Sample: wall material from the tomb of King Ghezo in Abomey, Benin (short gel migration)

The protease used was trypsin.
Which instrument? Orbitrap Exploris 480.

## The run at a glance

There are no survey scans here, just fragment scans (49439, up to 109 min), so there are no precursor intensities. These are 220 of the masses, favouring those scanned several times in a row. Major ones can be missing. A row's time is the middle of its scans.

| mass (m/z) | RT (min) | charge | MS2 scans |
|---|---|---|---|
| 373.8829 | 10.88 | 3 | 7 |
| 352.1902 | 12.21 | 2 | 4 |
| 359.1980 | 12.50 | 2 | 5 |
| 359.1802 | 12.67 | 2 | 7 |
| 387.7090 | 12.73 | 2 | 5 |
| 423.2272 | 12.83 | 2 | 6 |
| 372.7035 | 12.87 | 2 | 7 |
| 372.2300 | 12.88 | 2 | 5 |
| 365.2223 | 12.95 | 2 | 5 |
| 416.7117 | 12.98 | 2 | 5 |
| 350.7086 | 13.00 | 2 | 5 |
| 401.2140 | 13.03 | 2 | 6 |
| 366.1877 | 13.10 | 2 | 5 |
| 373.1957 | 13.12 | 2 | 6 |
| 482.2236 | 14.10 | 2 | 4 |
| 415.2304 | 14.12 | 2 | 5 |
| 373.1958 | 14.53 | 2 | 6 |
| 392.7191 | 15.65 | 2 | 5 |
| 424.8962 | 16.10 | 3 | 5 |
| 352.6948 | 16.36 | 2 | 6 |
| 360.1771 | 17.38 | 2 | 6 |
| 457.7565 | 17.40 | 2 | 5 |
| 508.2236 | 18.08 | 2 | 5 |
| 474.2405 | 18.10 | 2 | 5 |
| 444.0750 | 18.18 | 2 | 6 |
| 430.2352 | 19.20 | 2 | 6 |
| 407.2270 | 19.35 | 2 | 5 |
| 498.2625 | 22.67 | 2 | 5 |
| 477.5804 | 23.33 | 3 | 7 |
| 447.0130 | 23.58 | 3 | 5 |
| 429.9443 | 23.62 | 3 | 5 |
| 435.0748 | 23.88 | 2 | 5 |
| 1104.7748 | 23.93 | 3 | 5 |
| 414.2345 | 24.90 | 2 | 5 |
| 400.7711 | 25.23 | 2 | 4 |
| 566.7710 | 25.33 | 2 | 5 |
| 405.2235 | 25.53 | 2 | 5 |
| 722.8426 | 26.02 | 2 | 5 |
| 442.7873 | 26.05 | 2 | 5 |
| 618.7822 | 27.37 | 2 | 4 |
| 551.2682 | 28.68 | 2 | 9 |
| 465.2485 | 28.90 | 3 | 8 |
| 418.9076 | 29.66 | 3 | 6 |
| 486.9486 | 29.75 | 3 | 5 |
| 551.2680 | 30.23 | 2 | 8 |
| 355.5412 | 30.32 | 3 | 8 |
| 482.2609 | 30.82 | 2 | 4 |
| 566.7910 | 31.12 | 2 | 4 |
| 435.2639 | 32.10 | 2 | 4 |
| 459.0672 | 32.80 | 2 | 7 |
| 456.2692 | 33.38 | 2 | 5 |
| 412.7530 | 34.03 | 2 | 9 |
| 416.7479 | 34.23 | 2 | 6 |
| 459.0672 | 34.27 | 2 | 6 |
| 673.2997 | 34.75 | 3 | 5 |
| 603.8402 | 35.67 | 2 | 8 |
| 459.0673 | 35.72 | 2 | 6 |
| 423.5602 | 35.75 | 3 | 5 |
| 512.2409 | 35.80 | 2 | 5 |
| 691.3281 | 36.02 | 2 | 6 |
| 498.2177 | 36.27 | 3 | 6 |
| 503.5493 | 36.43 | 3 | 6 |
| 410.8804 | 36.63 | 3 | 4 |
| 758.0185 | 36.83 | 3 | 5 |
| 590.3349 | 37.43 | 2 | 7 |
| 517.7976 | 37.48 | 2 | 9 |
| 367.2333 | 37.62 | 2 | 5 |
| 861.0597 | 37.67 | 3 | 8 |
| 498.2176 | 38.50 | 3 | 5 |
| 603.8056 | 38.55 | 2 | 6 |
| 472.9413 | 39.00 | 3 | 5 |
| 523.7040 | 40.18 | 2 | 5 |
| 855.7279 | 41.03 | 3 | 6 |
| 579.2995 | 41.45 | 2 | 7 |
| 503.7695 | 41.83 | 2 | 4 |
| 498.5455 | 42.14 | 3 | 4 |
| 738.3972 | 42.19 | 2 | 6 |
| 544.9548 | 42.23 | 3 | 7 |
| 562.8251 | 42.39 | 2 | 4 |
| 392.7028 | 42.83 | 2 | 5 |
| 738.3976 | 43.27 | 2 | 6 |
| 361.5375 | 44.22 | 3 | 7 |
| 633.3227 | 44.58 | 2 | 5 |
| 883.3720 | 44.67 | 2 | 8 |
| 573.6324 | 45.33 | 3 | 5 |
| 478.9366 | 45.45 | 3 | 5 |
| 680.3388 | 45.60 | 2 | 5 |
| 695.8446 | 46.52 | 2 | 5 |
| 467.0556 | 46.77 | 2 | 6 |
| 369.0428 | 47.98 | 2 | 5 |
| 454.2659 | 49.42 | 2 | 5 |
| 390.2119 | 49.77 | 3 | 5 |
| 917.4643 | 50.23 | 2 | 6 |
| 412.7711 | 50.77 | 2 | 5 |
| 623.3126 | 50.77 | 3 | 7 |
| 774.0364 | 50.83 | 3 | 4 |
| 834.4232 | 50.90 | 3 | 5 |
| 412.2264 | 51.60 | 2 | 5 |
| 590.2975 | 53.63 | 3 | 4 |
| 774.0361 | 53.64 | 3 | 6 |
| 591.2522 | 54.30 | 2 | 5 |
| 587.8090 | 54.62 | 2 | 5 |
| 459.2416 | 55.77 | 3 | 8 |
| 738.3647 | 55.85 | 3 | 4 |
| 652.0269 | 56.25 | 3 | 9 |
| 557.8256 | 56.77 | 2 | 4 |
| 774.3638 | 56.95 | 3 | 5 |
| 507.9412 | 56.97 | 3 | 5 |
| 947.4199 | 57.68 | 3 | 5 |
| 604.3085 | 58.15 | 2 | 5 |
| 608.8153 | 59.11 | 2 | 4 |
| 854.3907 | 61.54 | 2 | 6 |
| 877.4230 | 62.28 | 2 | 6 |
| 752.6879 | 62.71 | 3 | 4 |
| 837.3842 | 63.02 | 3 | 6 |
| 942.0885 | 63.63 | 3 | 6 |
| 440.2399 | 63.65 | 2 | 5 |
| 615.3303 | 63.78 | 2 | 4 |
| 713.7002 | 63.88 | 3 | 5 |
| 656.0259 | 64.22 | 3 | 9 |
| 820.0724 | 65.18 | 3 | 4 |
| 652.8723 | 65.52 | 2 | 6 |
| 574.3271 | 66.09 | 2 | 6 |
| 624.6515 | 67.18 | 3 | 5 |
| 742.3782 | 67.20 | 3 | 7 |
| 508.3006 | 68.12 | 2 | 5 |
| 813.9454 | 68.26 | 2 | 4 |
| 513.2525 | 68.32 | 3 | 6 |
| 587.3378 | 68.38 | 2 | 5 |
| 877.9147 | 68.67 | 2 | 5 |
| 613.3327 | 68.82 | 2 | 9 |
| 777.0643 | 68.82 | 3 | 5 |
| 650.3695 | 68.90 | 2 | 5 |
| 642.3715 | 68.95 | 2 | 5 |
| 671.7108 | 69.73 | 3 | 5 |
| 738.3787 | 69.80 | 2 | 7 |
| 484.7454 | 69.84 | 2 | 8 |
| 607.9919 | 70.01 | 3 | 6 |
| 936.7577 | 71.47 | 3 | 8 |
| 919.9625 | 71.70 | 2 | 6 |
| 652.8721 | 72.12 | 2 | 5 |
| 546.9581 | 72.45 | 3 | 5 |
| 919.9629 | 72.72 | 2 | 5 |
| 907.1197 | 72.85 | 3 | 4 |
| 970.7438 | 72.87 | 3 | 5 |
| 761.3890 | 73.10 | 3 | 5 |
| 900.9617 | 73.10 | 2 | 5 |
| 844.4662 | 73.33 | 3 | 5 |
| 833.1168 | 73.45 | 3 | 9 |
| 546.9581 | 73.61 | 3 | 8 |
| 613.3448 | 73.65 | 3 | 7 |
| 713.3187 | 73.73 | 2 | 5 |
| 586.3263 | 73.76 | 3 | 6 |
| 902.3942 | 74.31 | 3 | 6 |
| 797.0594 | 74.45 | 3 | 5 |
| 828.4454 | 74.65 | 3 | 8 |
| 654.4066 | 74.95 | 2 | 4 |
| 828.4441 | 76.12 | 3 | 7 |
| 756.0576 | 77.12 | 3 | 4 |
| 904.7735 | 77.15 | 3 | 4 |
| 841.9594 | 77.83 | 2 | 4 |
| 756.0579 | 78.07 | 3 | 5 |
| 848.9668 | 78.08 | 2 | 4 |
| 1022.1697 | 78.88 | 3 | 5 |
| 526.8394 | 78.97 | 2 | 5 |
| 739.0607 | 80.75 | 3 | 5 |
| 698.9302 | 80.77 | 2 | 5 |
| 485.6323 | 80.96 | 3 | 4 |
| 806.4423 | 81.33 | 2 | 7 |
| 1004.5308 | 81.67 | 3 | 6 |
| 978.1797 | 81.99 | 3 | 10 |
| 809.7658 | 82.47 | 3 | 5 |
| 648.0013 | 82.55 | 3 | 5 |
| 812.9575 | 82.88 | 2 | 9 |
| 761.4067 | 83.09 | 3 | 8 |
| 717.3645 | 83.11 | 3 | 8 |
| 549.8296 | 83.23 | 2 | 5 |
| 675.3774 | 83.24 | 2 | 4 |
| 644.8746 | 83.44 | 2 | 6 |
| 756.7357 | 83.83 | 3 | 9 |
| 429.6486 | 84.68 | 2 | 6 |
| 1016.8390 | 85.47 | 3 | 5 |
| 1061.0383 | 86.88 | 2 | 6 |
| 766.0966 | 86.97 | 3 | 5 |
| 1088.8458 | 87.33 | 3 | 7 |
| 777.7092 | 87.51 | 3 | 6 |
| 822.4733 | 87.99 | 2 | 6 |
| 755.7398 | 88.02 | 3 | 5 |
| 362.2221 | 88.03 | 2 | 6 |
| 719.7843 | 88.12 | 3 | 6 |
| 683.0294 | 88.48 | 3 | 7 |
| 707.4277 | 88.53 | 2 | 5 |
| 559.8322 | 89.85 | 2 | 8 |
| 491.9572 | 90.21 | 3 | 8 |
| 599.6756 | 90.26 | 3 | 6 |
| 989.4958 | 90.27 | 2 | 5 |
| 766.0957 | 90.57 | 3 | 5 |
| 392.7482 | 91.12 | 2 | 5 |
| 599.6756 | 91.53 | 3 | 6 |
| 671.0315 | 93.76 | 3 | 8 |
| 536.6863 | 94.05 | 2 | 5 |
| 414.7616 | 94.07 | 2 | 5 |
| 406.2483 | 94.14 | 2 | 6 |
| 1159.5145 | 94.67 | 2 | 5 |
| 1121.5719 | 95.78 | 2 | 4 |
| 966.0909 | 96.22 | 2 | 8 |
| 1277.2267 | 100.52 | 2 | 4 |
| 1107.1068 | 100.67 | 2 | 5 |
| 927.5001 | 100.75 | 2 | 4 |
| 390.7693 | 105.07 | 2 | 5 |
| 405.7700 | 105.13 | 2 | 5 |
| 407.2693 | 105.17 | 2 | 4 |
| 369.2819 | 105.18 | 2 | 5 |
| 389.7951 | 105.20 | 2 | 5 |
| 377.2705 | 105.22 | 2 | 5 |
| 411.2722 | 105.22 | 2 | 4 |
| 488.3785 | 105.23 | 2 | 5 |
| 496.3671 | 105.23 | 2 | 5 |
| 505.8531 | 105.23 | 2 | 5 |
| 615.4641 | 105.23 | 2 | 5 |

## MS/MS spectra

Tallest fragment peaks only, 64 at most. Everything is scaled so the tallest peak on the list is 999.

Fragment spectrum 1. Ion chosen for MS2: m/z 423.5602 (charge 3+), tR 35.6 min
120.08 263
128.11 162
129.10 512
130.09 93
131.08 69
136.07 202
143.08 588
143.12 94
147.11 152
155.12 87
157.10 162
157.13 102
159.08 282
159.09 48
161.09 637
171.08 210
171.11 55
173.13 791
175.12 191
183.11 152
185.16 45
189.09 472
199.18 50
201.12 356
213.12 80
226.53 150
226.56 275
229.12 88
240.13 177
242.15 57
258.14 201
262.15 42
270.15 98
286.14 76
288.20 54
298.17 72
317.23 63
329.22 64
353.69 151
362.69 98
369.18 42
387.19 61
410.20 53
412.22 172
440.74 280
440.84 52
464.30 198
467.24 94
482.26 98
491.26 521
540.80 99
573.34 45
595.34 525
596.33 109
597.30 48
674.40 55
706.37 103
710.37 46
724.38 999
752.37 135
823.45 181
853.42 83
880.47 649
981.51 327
Call: STVTGVEMFR[+14.0157]K
Assignment confidence: 90%
Ions assigned: 147.11 y1+ +K, 317.23 y2+ +R[+14.0157], 464.30 y3+ +F, 595.34 y4+ +M, 298.17 y4++, 724.38 y5+ +E, 362.69 y5++, 823.45 y6+ +V, 412.22 y6++, 880.47 y7+ +G, 440.74 y7++, 981.51 y8+ +T, 491.26 y8++, 540.80 y9++ +V, 189.09 b2+ +ST, 129.10 y1-H2O+, 130.09 y1-NH3+, 706.37 y5-H2O+, 353.69 y5-H2O++, 482.26 y8-H2O++, 171.08 b2-H2O+, 270.15 b3-H2O+, 161.09 a2+, 131.08 int(TG-CO), 157.10 int(GV), 159.08 int(TG), 173.13 int(TV-CO), 183.11 int(TV-H2O), 201.12 int(TV), 229.12 int(VE), 240.13 int(VTG-H2O), 258.14 int(VTG), 286.14 int(GVE), 387.19 int(TGVE), 120.08 imm. F

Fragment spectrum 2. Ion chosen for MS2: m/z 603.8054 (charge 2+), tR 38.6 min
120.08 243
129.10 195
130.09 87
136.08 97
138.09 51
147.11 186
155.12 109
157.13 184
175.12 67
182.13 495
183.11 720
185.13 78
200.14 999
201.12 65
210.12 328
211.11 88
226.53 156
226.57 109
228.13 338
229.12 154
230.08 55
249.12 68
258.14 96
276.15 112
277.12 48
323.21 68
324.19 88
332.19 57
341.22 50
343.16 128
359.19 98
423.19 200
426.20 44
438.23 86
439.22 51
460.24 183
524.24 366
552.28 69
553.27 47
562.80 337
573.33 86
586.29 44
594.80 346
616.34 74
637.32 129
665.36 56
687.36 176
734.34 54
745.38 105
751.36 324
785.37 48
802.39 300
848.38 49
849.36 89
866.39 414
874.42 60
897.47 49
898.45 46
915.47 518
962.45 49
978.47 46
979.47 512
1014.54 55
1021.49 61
Call: QVLDNLTM[+15.9949]EK
Assignment confidence: 99%
Ions assigned: 147.11 y1+ +K, 276.15 y2+ +E, 423.19 y3+ +M[+15.9949], 524.24 y4+ +T, 637.32 y5+ +L, 751.36 y6+ +N, 866.39 y7+ +D, 979.47 y8+ +L, 228.13 b2+ +QV, 341.22 b3+ +L, 129.10 y1-H2O+, 130.09 y1-NH3+, 258.14 y2-H2O+, 359.19 y3-CH4SO+, 460.24 y4-CH4SO+, 573.33 y5-CH4SO+, 687.36 y6-CH4SO+, 734.34 y6-NH3+, 802.39 y7-CH4SO+, 848.38 y7-H2O+, 849.36 y7-NH3+, 915.47 y8-CH4SO+, 962.45 y8-NH3+, 1014.54 y9-CH4SO+, 210.12 b2-H2O+, 211.11 b2-NH3+, 323.21 b3-H2O+, 324.19 b3-NH3+, 438.23 b4-H2O+, 552.28 b5-H2O+, 665.36 b6-H2O+, 200.14 a2+, 594.80 p-H2O++, 201.12 int(LD-CO), 229.12 int(LD), 230.08 int(DN), 343.16 int(LDN)

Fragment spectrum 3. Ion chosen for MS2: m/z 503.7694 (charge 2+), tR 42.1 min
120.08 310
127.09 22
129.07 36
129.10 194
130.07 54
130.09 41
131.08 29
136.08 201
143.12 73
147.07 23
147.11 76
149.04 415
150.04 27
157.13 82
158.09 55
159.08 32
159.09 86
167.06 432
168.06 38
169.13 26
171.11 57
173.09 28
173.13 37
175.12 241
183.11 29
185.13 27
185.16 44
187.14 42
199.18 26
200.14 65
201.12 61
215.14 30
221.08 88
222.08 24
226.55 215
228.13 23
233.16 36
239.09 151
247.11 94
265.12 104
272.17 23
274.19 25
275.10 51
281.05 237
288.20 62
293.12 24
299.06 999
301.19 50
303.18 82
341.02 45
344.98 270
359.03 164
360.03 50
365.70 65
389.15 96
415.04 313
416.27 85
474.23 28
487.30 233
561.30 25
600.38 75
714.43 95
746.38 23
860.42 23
Call: EYNLALGAR
Assignment confidence: 99%
Ions assigned: 175.12 y1+ +R, 303.18 y3+ +GA, 416.27 y4+ +L, 487.30 y5+ +A, 600.38 y6+ +L, 714.43 y7+ +N, 293.12 b2+ +EY, 158.09 y1-NH3+, 275.10 b2-H2O+, 389.15 b3-H2O+, 265.12 a2+, 136.08 imm. Y

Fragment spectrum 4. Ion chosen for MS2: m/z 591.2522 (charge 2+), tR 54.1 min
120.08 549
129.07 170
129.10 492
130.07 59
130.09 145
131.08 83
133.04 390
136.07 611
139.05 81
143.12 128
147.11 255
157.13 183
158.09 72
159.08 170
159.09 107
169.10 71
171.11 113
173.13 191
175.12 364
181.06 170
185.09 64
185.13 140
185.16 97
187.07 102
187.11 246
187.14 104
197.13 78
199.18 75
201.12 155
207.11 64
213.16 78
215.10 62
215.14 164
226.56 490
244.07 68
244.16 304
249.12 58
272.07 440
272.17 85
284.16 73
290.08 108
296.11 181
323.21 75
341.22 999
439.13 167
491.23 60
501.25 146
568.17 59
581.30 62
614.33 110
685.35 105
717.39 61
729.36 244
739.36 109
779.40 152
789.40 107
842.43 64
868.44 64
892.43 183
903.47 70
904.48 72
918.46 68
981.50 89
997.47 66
Call: [+42.0106]-SC[+57.0215]YDLC[+57.0215]PPK
Assignment confidence: 99%
Ions assigned: 147.11 y1+ +K, 244.16 y2+ +P, 341.22 y3+ +P, 501.25 y4+ +C[+57.0215], 614.33 y5+ +L, 729.36 y6+ +D, 892.43 y7+ +Y, 290.08 b2+ +[+42.0106]-SC[+57.0215], 568.17 b4+ +YD, 129.10 y1-H2O+, 130.09 y1-NH3+, 323.21 y3-H2O+, 272.07 b2-H2O+, 439.13 int(C[+57.0215]YD), 133.04 imm. C(cam), 136.07 imm. Y

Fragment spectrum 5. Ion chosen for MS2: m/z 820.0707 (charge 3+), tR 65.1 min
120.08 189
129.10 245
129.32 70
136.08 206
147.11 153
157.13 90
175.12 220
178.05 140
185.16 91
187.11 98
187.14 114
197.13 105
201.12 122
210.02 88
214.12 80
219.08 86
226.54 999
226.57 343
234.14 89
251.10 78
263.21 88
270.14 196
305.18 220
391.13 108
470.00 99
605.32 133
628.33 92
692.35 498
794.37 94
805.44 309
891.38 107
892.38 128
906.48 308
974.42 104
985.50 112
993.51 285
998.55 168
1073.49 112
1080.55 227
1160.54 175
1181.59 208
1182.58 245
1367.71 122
Call: MSGDLSSNVTVSVTSSTISSNVASK
Assignment confidence: 99%
Ions assigned: 147.11 y1+ +K, 234.14 y2+ +S, 305.18 y3+ +A, 605.32 y6+ +SNV, 692.35 y7+ +S, 805.44 y8+ +I, 906.48 y9+ +T, 993.51 y10+ +S, 1080.55 y11+ +S, 1181.59 y12+ +T, 1367.71 y14+ +SV, 219.08 b2+ +MS, 391.13 b4+ +GD, 891.38 b9+, 129.10 y1-H2O+, 974.42 b10-H2O+, 1073.49 b11-H2O+, 1160.54 b12-H2O+, 187.11 int(VS), 201.12 int(LS), 214.12 int(NV)

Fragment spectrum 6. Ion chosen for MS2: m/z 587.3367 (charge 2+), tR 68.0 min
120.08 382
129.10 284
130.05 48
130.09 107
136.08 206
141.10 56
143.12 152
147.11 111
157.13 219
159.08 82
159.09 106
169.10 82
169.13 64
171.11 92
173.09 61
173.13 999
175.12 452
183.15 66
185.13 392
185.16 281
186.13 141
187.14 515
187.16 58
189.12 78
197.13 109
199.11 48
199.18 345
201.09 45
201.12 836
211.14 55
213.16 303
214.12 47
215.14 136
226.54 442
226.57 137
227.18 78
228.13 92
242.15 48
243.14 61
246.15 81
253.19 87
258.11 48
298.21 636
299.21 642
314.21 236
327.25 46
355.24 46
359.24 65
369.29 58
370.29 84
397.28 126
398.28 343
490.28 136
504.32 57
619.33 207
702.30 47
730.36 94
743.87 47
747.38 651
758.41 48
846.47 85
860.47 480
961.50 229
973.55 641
Call: TVLIQEMIAR
Assignment confidence: 99%
Ions assigned: 175.12 y1+ +R, 246.15 y2+ +A, 359.24 y3+ +I, 490.28 y4+ +M, 619.33 y5+ +E, 747.38 y6+ +Q, 860.47 y7+ +I, 973.55 y8+ +L, 201.12 b2+ +TV, 314.21 b3+ +L, 730.36 y6-NH3+, 173.13 a2+

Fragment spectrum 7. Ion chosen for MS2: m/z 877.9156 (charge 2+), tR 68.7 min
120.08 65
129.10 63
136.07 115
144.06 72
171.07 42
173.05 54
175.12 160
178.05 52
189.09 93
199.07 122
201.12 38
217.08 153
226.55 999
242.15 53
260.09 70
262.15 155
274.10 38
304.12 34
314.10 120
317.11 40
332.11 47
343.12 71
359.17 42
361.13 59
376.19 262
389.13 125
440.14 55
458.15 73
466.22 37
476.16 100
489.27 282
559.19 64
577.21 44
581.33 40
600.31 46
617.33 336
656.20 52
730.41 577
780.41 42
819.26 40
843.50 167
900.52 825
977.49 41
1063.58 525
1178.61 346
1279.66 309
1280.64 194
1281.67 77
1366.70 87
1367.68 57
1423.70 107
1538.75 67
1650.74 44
Call: N[+0.9840]TDGSTDYGILQINSR
Assignment confidence: 98%
Ions assigned: 175.12 y1+ +R, 262.15 y2+ +S, 376.19 y3+ +N, 489.27 y4+ +I, 617.33 y5+ +Q, 730.41 y6+ +L, 843.50 y7+ +I, 900.52 y8+ +G, 1063.58 y9+ +Y, 1178.61 y10+ +D, 1279.66 y11+ +T, 1366.70 y12+ +S, 1423.70 y13+ +G, 1538.75 y14+ +D, 217.08 b2+ +N[+0.9840]T, 332.11 b3+ +D, 389.13 b4+ +G, 476.16 b5+ +S, 577.21 b6+ +T, 359.17 y3-NH3+, 600.31 y5-NH3+, 199.07 b2-H2O+, 314.10 b3-H2O+, 458.15 b5-H2O+, 559.19 b6-H2O+, 189.09 a2+, 304.12 a3+, 173.05 int(DG), 242.15 int(LQ), 260.09 int(DGS), 274.10 int(TDG), 136.07 imm. Y

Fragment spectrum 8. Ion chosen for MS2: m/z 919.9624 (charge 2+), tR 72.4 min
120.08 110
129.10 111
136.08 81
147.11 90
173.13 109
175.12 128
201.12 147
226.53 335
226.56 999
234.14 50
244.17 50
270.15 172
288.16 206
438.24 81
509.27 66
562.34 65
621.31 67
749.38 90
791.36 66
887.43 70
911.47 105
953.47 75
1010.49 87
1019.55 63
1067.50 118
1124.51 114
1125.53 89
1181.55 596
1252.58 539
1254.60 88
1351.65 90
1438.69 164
Call: SISISVAGGGGGFGAAGGFGGR
Assignment confidence: 99%
Ions assigned: 175.12 y1+ +R, 621.31 y7+, 749.38 y9+ +GA, 953.47 y11+ +GF, 1010.49 y12+ +G, 1067.50 y13+ +G, 1124.51 y14+ +G, 1181.55 y15+ +G, 1252.58 y16+ +A, 1351.65 y17+ +V, 1438.69 y18+ +S, 201.12 b2+ +SI, 288.16 b3+ +S, 270.15 b3-H2O+, 173.13 a2+, 120.08 imm. F

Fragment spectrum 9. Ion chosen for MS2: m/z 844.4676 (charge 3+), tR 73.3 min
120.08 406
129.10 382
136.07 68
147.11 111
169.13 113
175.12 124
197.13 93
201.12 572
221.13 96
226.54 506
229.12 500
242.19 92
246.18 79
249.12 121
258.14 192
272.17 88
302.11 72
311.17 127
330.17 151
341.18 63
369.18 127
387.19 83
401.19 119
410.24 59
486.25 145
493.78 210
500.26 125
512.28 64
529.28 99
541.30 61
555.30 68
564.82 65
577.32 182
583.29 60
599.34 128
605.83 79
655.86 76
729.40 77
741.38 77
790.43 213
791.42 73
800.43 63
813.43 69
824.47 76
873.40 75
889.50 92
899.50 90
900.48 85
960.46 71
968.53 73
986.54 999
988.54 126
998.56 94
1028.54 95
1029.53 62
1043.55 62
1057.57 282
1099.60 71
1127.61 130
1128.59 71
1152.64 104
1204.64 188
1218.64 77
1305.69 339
Call: VETGVLKPGM[+15.9949]VVTFAPVNVTTEVK
Assignment confidence: 95%
Ions assigned: 147.11 y1+ +K, 246.18 y2+ +V, 577.32 y5+ +TTE, 790.43 y7+ +NV, 889.50 y8+ +V, 986.54 y9+ +P, 493.78 y9++, 1057.57 y10+ +A, 1204.64 y11+ +F, 1305.69 y12+ +T, 229.12 b2+ +VE, 330.17 b3+ +T, 387.19 b4+ +G, 486.25 b5+ +V, 599.34 b6+ +L, 824.47 b8+ +KP, 1028.54 b10+ +GM[+15.9949], 1127.61 b11+ +V, 129.10 y1-H2O+, 968.53 y9-H2O+, 369.18 b4-H2O+, 555.30 b11-H2O++, 655.86 b13-NH3++, 729.40 b14-NH3++, 813.43 b16-NH3++, 201.12 a2+, 169.13 int(PV-CO), 197.13 int(PV), 221.13 int(TF-CO), 242.19 int(LK), 249.12 int(TF), 258.14 int(TGV), 302.11 int(PGM[+15.9949]), 311.17 int(PVN), 401.19 int(PGM[+15.9949]V), 410.24 int(PVNV), 120.08 imm. F

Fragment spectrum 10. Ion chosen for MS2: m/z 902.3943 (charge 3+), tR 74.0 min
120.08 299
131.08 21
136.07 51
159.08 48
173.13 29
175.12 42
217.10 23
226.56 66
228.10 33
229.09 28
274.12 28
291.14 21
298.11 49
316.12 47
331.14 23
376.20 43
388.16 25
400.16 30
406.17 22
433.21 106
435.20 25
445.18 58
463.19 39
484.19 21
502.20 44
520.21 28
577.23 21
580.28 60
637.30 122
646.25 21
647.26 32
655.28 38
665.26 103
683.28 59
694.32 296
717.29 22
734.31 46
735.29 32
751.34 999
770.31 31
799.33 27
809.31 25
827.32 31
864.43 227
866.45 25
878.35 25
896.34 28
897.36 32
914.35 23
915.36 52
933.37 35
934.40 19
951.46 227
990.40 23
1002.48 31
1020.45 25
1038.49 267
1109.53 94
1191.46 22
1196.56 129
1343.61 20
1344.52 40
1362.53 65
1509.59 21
Call: GGGGSFGYSYGGGSGGGFSASSLGGGFGGGSR
Assignment confidence: 99%
Ions assigned: 175.12 y1+ +R, 376.20 y4+ +GGS, 433.21 y5+ +G, 580.28 y6+ +F, 637.30 y7+ +G, 694.32 y8+ +G, 751.34 y9+ +G, 864.43 y10+ +L, 951.46 y11+ +S, 1038.49 y12+ +S, 1109.53 y13+ +A, 1196.56 y14+ +S, 229.09 b4+, 316.12 b5+ +S, 463.19 b6+ +F, 520.21 b7+ +G, 683.28 b8+ +Y, 770.31 b9+ +S, 933.37 b10+ +Y, 990.40 b11+ +G, 1191.46 b14+ +GGS, 1362.53 b17+ +GGG, 1509.59 b18+ +F, 734.31 y9-NH3+, 298.11 b5-H2O+, 445.18 b6-H2O+, 502.20 b7-H2O+, 665.26 b8-H2O+, 915.36 b10-H2O+, 1344.52 b17-H2O+, 655.28 a8+, 131.08 int(SA-CO), 159.08 int(SA), 120.08 imm. F, 136.07 imm. Y

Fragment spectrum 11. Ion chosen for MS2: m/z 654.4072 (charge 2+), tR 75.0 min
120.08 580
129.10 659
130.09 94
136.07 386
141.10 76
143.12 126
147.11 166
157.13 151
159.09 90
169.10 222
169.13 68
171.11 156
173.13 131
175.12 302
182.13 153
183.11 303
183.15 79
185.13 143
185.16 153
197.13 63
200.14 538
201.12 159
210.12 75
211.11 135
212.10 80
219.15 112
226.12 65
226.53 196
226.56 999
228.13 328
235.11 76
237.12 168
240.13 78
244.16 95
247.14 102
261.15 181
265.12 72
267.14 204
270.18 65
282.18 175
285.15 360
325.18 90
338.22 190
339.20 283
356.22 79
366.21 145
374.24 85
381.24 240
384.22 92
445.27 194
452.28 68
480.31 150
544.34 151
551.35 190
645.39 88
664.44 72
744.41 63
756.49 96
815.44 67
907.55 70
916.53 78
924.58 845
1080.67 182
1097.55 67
Call: QVGVPALVVALNK
Assignment confidence: 99%
Ions assigned: 147.11 y1+ +K, 261.15 y2+ +N, 374.24 y3+ +L, 445.27 y4+ +A, 544.34 y5+ +V, 756.49 y7+ +LV, 924.58 y9+ +PA, 1080.67 y11+ +GV, 228.13 b2+ +QV, 285.15 b3+ +G, 384.22 b4+ +V, 129.10 y1-H2O+, 130.09 y1-NH3+, 356.22 y3-H2O+, 907.55 y9-NH3+, 210.12 b2-H2O+, 211.11 b2-NH3+, 267.14 b3-H2O+, 366.21 b4-H2O+, 200.14 a2+, 645.39 p-H2O++, 270.18 int(VVA), 282.18 int(PAL), 325.18 int(GVPA), 480.31 int(PALVV), 551.35 int(PALVVA)

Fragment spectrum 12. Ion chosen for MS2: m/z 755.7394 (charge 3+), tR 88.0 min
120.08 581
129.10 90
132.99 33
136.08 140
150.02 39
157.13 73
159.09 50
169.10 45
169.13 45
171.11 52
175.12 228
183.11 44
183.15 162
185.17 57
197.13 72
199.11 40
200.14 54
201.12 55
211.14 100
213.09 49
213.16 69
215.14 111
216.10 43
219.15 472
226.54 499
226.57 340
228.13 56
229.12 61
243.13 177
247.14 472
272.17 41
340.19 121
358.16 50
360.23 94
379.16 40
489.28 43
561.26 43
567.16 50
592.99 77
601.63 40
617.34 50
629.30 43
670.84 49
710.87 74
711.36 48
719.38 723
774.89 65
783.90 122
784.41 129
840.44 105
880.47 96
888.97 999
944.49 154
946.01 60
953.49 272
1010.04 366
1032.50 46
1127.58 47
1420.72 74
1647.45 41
Call: FVIEPLEPGFGYTLGNSLRR
Assignment confidence: 90%
Ions assigned: 175.12 y1+ +R, 670.84 y12++, 719.38 y13++ +P, 783.90 y14++ +E, 840.44 y15++ +L, 888.97 y16++ +P, 953.49 y17++ +E, 1010.04 y18++ +I, 247.14 b2+ +FV, 360.23 b3+ +I, 489.28 b4+ +E, 1420.72 y13-NH3+, 710.87 y13-NH3++, 774.89 y14-H2O++, 880.47 y16-NH3++, 944.49 y17-H2O++, 219.15 a2+, 171.11 int(LG), 183.11 int(SL-H2O), 183.15 int(PL-CO), 185.17 int(VI-CO), 197.13 int(TL-H2O), 201.12 int(SL), 211.14 int(PL), 213.16 int(VI), 215.14 int(TL), 243.13 int(IE), 340.19 int(IEP), 120.08 imm. F, 136.08 imm. Y, 784.41 y14++ M+1

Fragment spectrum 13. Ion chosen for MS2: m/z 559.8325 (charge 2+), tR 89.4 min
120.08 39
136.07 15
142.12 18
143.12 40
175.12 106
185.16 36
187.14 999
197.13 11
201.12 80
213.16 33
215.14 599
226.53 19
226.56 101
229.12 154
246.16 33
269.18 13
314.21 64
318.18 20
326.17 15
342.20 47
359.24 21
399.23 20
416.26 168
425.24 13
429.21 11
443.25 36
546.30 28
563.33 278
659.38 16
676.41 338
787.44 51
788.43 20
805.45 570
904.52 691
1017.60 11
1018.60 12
Call: TLVELFGLAR
Assignment confidence: 99%
Ions assigned: 175.12 y1+ +R, 246.16 y2+ +A, 359.24 y3+ +L, 416.26 y4+ +G, 563.33 y5+ +F, 676.41 y6+ +L, 805.45 y7+ +E, 904.52 y8+ +V, 1017.60 y9+ +L, 215.14 b2+ +TL, 314.21 b3+ +V, 443.25 b4+ +E, 399.23 y4-NH3+, 546.30 y5-NH3+, 659.38 y6-NH3+, 787.44 y7-H2O+, 197.13 b2-H2O+, 425.24 b4-H2O+, 187.14 a2+, 185.16 int(LV-CO), 201.12 int(VE-CO), 213.16 int(LV), 229.12 int(VE), 318.18 int(LFG), 342.20 int(LVE), 120.08 imm. F, 1018.60 y9+ M+1

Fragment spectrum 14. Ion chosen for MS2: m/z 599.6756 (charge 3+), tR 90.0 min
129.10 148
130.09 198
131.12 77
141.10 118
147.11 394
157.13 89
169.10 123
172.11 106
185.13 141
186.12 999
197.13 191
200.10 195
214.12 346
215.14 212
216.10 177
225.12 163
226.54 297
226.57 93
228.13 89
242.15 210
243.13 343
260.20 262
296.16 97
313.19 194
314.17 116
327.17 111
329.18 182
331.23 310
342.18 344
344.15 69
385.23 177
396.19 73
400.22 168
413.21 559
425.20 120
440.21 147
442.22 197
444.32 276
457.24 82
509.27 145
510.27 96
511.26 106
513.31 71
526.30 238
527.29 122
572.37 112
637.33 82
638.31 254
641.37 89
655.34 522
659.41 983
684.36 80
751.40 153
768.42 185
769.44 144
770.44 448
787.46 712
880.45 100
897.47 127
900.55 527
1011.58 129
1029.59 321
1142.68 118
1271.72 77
Call: NVQALEIELQSQLALK
Assignment confidence: 99%
Ions assigned: 147.11 y1+ +K, 260.20 y2+ +L, 331.23 y3+ +A, 444.32 y4+ +L, 572.37 y5+ +Q, 659.41 y6+ +S, 787.46 y7+ +Q, 900.55 y8+ +L, 1029.59 y9+ +E, 1142.68 y10+ +I, 1271.72 y11+ +E, 214.12 b2+ +NV, 342.18 b3+ +Q, 413.21 b4+ +A, 526.30 b5+ +L, 655.34 b6+ +E, 768.42 b7+ +I, 897.47 b8+ +E, 129.10 y1-H2O+, 130.09 y1-NH3+, 770.44 y7-NH3+, 385.23 y7-H2O++, 1011.58 y9-H2O+, 396.19 b4-NH3+, 509.27 b5-NH3+, 637.33 b6-H2O+, 638.31 b6-NH3+, 751.40 b7-NH3+, 880.45 b8-NH3+, 186.12 a2+, 157.13 int(AL-CO), 172.11 int(QA-CO), 185.13 int(AL), 200.10 int(QA), 215.14 int(LE-CO), 216.10 int(QS), 225.12 int(LE-H2O), 228.13 int(VQ), 242.15 int(LQ), 243.13 int(LE), 296.16 int(ALE-H2O), 313.19 int(QAL), 314.17 int(ALE), 329.18 int(LQS), 344.15 int(QSQ), 400.22 int(SQLA), 457.24 int(LQSQ)

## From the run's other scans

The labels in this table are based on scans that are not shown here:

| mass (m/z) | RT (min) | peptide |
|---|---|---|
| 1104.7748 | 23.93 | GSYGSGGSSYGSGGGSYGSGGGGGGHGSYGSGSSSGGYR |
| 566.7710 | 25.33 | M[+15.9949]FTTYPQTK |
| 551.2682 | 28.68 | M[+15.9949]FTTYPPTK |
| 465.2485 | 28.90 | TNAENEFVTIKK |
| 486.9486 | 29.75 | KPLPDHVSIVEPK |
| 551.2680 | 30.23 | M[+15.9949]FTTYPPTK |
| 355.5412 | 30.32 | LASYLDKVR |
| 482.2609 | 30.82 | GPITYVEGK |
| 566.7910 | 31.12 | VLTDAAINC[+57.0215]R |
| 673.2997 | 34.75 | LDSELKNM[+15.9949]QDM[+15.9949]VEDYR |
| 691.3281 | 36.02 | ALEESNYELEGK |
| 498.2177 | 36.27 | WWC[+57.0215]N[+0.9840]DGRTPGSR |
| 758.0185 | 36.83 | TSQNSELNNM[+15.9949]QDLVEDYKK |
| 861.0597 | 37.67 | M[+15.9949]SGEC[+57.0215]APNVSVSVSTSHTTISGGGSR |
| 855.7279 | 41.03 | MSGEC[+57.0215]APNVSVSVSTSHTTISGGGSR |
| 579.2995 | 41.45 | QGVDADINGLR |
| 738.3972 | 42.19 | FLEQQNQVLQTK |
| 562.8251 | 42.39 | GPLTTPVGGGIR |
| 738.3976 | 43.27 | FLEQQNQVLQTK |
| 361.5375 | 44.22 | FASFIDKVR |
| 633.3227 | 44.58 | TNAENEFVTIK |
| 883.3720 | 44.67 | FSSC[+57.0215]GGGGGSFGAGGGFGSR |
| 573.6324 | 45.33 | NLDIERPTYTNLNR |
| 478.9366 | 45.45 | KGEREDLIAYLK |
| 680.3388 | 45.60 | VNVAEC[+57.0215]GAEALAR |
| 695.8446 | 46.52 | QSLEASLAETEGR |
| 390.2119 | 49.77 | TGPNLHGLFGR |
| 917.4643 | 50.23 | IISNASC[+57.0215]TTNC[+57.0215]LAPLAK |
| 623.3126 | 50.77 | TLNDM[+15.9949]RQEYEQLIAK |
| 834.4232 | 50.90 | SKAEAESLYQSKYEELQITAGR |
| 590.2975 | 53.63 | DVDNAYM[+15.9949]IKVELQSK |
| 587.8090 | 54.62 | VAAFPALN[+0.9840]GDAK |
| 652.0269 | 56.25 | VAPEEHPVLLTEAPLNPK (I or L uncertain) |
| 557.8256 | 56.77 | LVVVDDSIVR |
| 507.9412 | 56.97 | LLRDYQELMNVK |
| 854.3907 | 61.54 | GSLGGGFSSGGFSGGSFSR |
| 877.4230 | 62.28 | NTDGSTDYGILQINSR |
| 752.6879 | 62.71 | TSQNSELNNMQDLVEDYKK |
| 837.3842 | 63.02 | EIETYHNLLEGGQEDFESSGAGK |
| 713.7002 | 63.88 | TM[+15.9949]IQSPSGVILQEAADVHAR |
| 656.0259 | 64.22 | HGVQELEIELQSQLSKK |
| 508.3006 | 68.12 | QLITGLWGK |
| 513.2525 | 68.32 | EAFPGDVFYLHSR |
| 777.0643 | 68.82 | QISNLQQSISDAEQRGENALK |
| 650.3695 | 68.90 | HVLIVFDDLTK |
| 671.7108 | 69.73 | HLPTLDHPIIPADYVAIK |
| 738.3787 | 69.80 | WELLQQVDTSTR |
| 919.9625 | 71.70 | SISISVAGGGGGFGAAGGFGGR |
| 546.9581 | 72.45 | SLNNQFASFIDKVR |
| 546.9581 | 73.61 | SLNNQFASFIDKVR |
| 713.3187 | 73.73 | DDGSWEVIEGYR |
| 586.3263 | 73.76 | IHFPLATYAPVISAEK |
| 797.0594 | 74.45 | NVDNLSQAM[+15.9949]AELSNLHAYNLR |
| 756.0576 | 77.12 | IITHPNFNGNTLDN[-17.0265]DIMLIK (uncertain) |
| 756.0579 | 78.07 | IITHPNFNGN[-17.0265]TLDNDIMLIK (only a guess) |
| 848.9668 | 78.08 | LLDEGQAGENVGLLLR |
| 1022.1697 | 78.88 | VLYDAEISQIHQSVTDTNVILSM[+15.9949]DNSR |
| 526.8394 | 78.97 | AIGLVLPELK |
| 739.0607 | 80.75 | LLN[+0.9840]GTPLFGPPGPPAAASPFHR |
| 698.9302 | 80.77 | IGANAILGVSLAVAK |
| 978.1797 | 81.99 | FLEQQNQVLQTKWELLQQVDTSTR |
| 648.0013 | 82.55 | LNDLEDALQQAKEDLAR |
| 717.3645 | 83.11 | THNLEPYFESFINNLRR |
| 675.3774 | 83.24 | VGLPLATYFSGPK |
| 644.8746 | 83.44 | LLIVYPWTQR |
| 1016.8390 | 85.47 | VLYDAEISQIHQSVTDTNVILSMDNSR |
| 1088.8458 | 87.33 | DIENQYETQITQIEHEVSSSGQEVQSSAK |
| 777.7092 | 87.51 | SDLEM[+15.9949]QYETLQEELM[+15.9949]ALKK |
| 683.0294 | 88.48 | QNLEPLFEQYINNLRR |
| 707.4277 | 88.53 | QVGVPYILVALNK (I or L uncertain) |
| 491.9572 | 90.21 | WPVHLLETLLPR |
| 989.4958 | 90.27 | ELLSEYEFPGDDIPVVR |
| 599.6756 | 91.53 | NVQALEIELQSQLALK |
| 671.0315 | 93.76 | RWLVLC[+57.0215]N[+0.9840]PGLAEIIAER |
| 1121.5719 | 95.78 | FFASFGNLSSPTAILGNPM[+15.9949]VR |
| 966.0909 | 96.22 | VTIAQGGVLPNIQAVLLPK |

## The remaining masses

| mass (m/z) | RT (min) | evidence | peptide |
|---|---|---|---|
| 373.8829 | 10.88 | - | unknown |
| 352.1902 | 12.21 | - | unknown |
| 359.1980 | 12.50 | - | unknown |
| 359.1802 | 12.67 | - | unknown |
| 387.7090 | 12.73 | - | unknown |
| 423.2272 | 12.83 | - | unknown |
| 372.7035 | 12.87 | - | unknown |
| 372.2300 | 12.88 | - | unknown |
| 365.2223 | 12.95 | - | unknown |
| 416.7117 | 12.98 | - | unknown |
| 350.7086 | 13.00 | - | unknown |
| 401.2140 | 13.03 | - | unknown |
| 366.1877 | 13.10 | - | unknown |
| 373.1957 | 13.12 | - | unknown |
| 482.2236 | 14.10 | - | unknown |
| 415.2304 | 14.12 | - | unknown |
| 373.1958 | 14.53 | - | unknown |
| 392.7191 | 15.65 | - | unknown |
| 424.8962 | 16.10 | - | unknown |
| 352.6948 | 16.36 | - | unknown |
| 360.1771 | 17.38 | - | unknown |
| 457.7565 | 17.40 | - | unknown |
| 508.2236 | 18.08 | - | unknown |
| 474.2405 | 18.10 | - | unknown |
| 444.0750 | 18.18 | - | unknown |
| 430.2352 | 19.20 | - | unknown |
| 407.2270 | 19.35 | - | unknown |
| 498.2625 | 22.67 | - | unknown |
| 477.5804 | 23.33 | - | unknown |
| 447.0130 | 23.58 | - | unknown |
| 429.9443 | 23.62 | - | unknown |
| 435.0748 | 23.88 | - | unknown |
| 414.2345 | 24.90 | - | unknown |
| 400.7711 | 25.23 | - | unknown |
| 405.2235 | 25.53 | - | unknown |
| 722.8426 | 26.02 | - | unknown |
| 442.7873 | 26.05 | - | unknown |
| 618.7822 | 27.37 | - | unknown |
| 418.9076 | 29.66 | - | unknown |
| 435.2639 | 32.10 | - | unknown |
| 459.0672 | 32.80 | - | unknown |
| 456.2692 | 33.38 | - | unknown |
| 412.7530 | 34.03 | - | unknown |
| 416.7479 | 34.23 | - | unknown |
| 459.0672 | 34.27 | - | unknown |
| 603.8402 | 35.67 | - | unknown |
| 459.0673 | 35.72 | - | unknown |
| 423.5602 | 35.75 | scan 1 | STVTGVEMFR[+14.0157]K |
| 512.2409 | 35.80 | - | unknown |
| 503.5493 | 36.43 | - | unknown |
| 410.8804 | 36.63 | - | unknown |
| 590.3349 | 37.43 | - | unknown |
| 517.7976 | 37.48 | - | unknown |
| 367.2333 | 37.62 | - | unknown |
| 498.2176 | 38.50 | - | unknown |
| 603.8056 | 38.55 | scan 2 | QVLDNLTM[+15.9949]EK |
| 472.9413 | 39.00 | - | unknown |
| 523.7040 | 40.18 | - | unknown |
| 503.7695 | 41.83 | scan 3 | EYNLALGAR |
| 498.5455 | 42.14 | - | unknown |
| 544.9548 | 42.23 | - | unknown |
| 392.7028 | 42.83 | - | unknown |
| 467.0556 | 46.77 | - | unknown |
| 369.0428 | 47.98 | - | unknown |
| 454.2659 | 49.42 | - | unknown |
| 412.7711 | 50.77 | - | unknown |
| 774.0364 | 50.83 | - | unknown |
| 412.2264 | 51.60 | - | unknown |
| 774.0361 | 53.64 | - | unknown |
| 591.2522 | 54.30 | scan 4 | [+42.0106]-SC[+57.0215]YDLC[+57.0215]PPK |
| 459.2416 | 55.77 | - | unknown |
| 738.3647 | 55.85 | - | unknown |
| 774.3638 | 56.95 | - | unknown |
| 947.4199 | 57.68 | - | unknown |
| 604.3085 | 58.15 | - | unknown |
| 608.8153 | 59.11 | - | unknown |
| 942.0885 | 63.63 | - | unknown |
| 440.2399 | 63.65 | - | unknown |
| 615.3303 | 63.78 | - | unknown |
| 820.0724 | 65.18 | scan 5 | MSGDLSSNVTVSVTSSTISSNVASK |
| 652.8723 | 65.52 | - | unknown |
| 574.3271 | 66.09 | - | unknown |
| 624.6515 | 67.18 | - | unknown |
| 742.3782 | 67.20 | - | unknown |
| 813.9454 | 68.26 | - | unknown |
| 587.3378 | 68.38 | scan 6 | TVLIQEMIAR |
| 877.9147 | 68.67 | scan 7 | N[+0.9840]TDGSTDYGILQINSR |
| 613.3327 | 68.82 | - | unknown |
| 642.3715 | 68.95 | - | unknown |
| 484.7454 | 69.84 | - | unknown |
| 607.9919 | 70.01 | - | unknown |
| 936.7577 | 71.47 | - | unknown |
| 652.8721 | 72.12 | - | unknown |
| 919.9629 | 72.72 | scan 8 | SISISVAGGGGGFGAAGGFGGR |
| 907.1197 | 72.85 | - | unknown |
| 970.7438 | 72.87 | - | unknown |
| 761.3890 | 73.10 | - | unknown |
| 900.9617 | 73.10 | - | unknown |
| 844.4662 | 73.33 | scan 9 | VETGVLKPGM[+15.9949]VVTFAPVNVTTEVK |
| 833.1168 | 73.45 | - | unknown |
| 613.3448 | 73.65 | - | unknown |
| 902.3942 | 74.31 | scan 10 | GGGGSFGYSYGGGSGGGFSASSLGGGFGGGSR |
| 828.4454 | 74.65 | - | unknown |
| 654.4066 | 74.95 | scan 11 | QVGVPALVVALNK |
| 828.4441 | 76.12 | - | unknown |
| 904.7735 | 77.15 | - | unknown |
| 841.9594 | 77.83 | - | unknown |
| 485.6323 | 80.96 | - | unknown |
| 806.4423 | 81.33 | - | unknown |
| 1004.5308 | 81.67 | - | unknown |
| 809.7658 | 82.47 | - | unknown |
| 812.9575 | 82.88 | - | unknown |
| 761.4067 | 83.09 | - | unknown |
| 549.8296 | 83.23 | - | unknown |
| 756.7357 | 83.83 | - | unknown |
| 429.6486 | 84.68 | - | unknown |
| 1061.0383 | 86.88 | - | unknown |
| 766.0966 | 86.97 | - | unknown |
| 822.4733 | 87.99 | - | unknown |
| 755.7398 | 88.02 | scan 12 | FVIEPLEPGFGYTLGNSLRR |
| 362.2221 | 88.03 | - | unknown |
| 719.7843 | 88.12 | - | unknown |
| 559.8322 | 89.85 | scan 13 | TLVELFGLAR |
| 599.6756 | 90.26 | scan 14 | NVQALEIELQSQLALK |
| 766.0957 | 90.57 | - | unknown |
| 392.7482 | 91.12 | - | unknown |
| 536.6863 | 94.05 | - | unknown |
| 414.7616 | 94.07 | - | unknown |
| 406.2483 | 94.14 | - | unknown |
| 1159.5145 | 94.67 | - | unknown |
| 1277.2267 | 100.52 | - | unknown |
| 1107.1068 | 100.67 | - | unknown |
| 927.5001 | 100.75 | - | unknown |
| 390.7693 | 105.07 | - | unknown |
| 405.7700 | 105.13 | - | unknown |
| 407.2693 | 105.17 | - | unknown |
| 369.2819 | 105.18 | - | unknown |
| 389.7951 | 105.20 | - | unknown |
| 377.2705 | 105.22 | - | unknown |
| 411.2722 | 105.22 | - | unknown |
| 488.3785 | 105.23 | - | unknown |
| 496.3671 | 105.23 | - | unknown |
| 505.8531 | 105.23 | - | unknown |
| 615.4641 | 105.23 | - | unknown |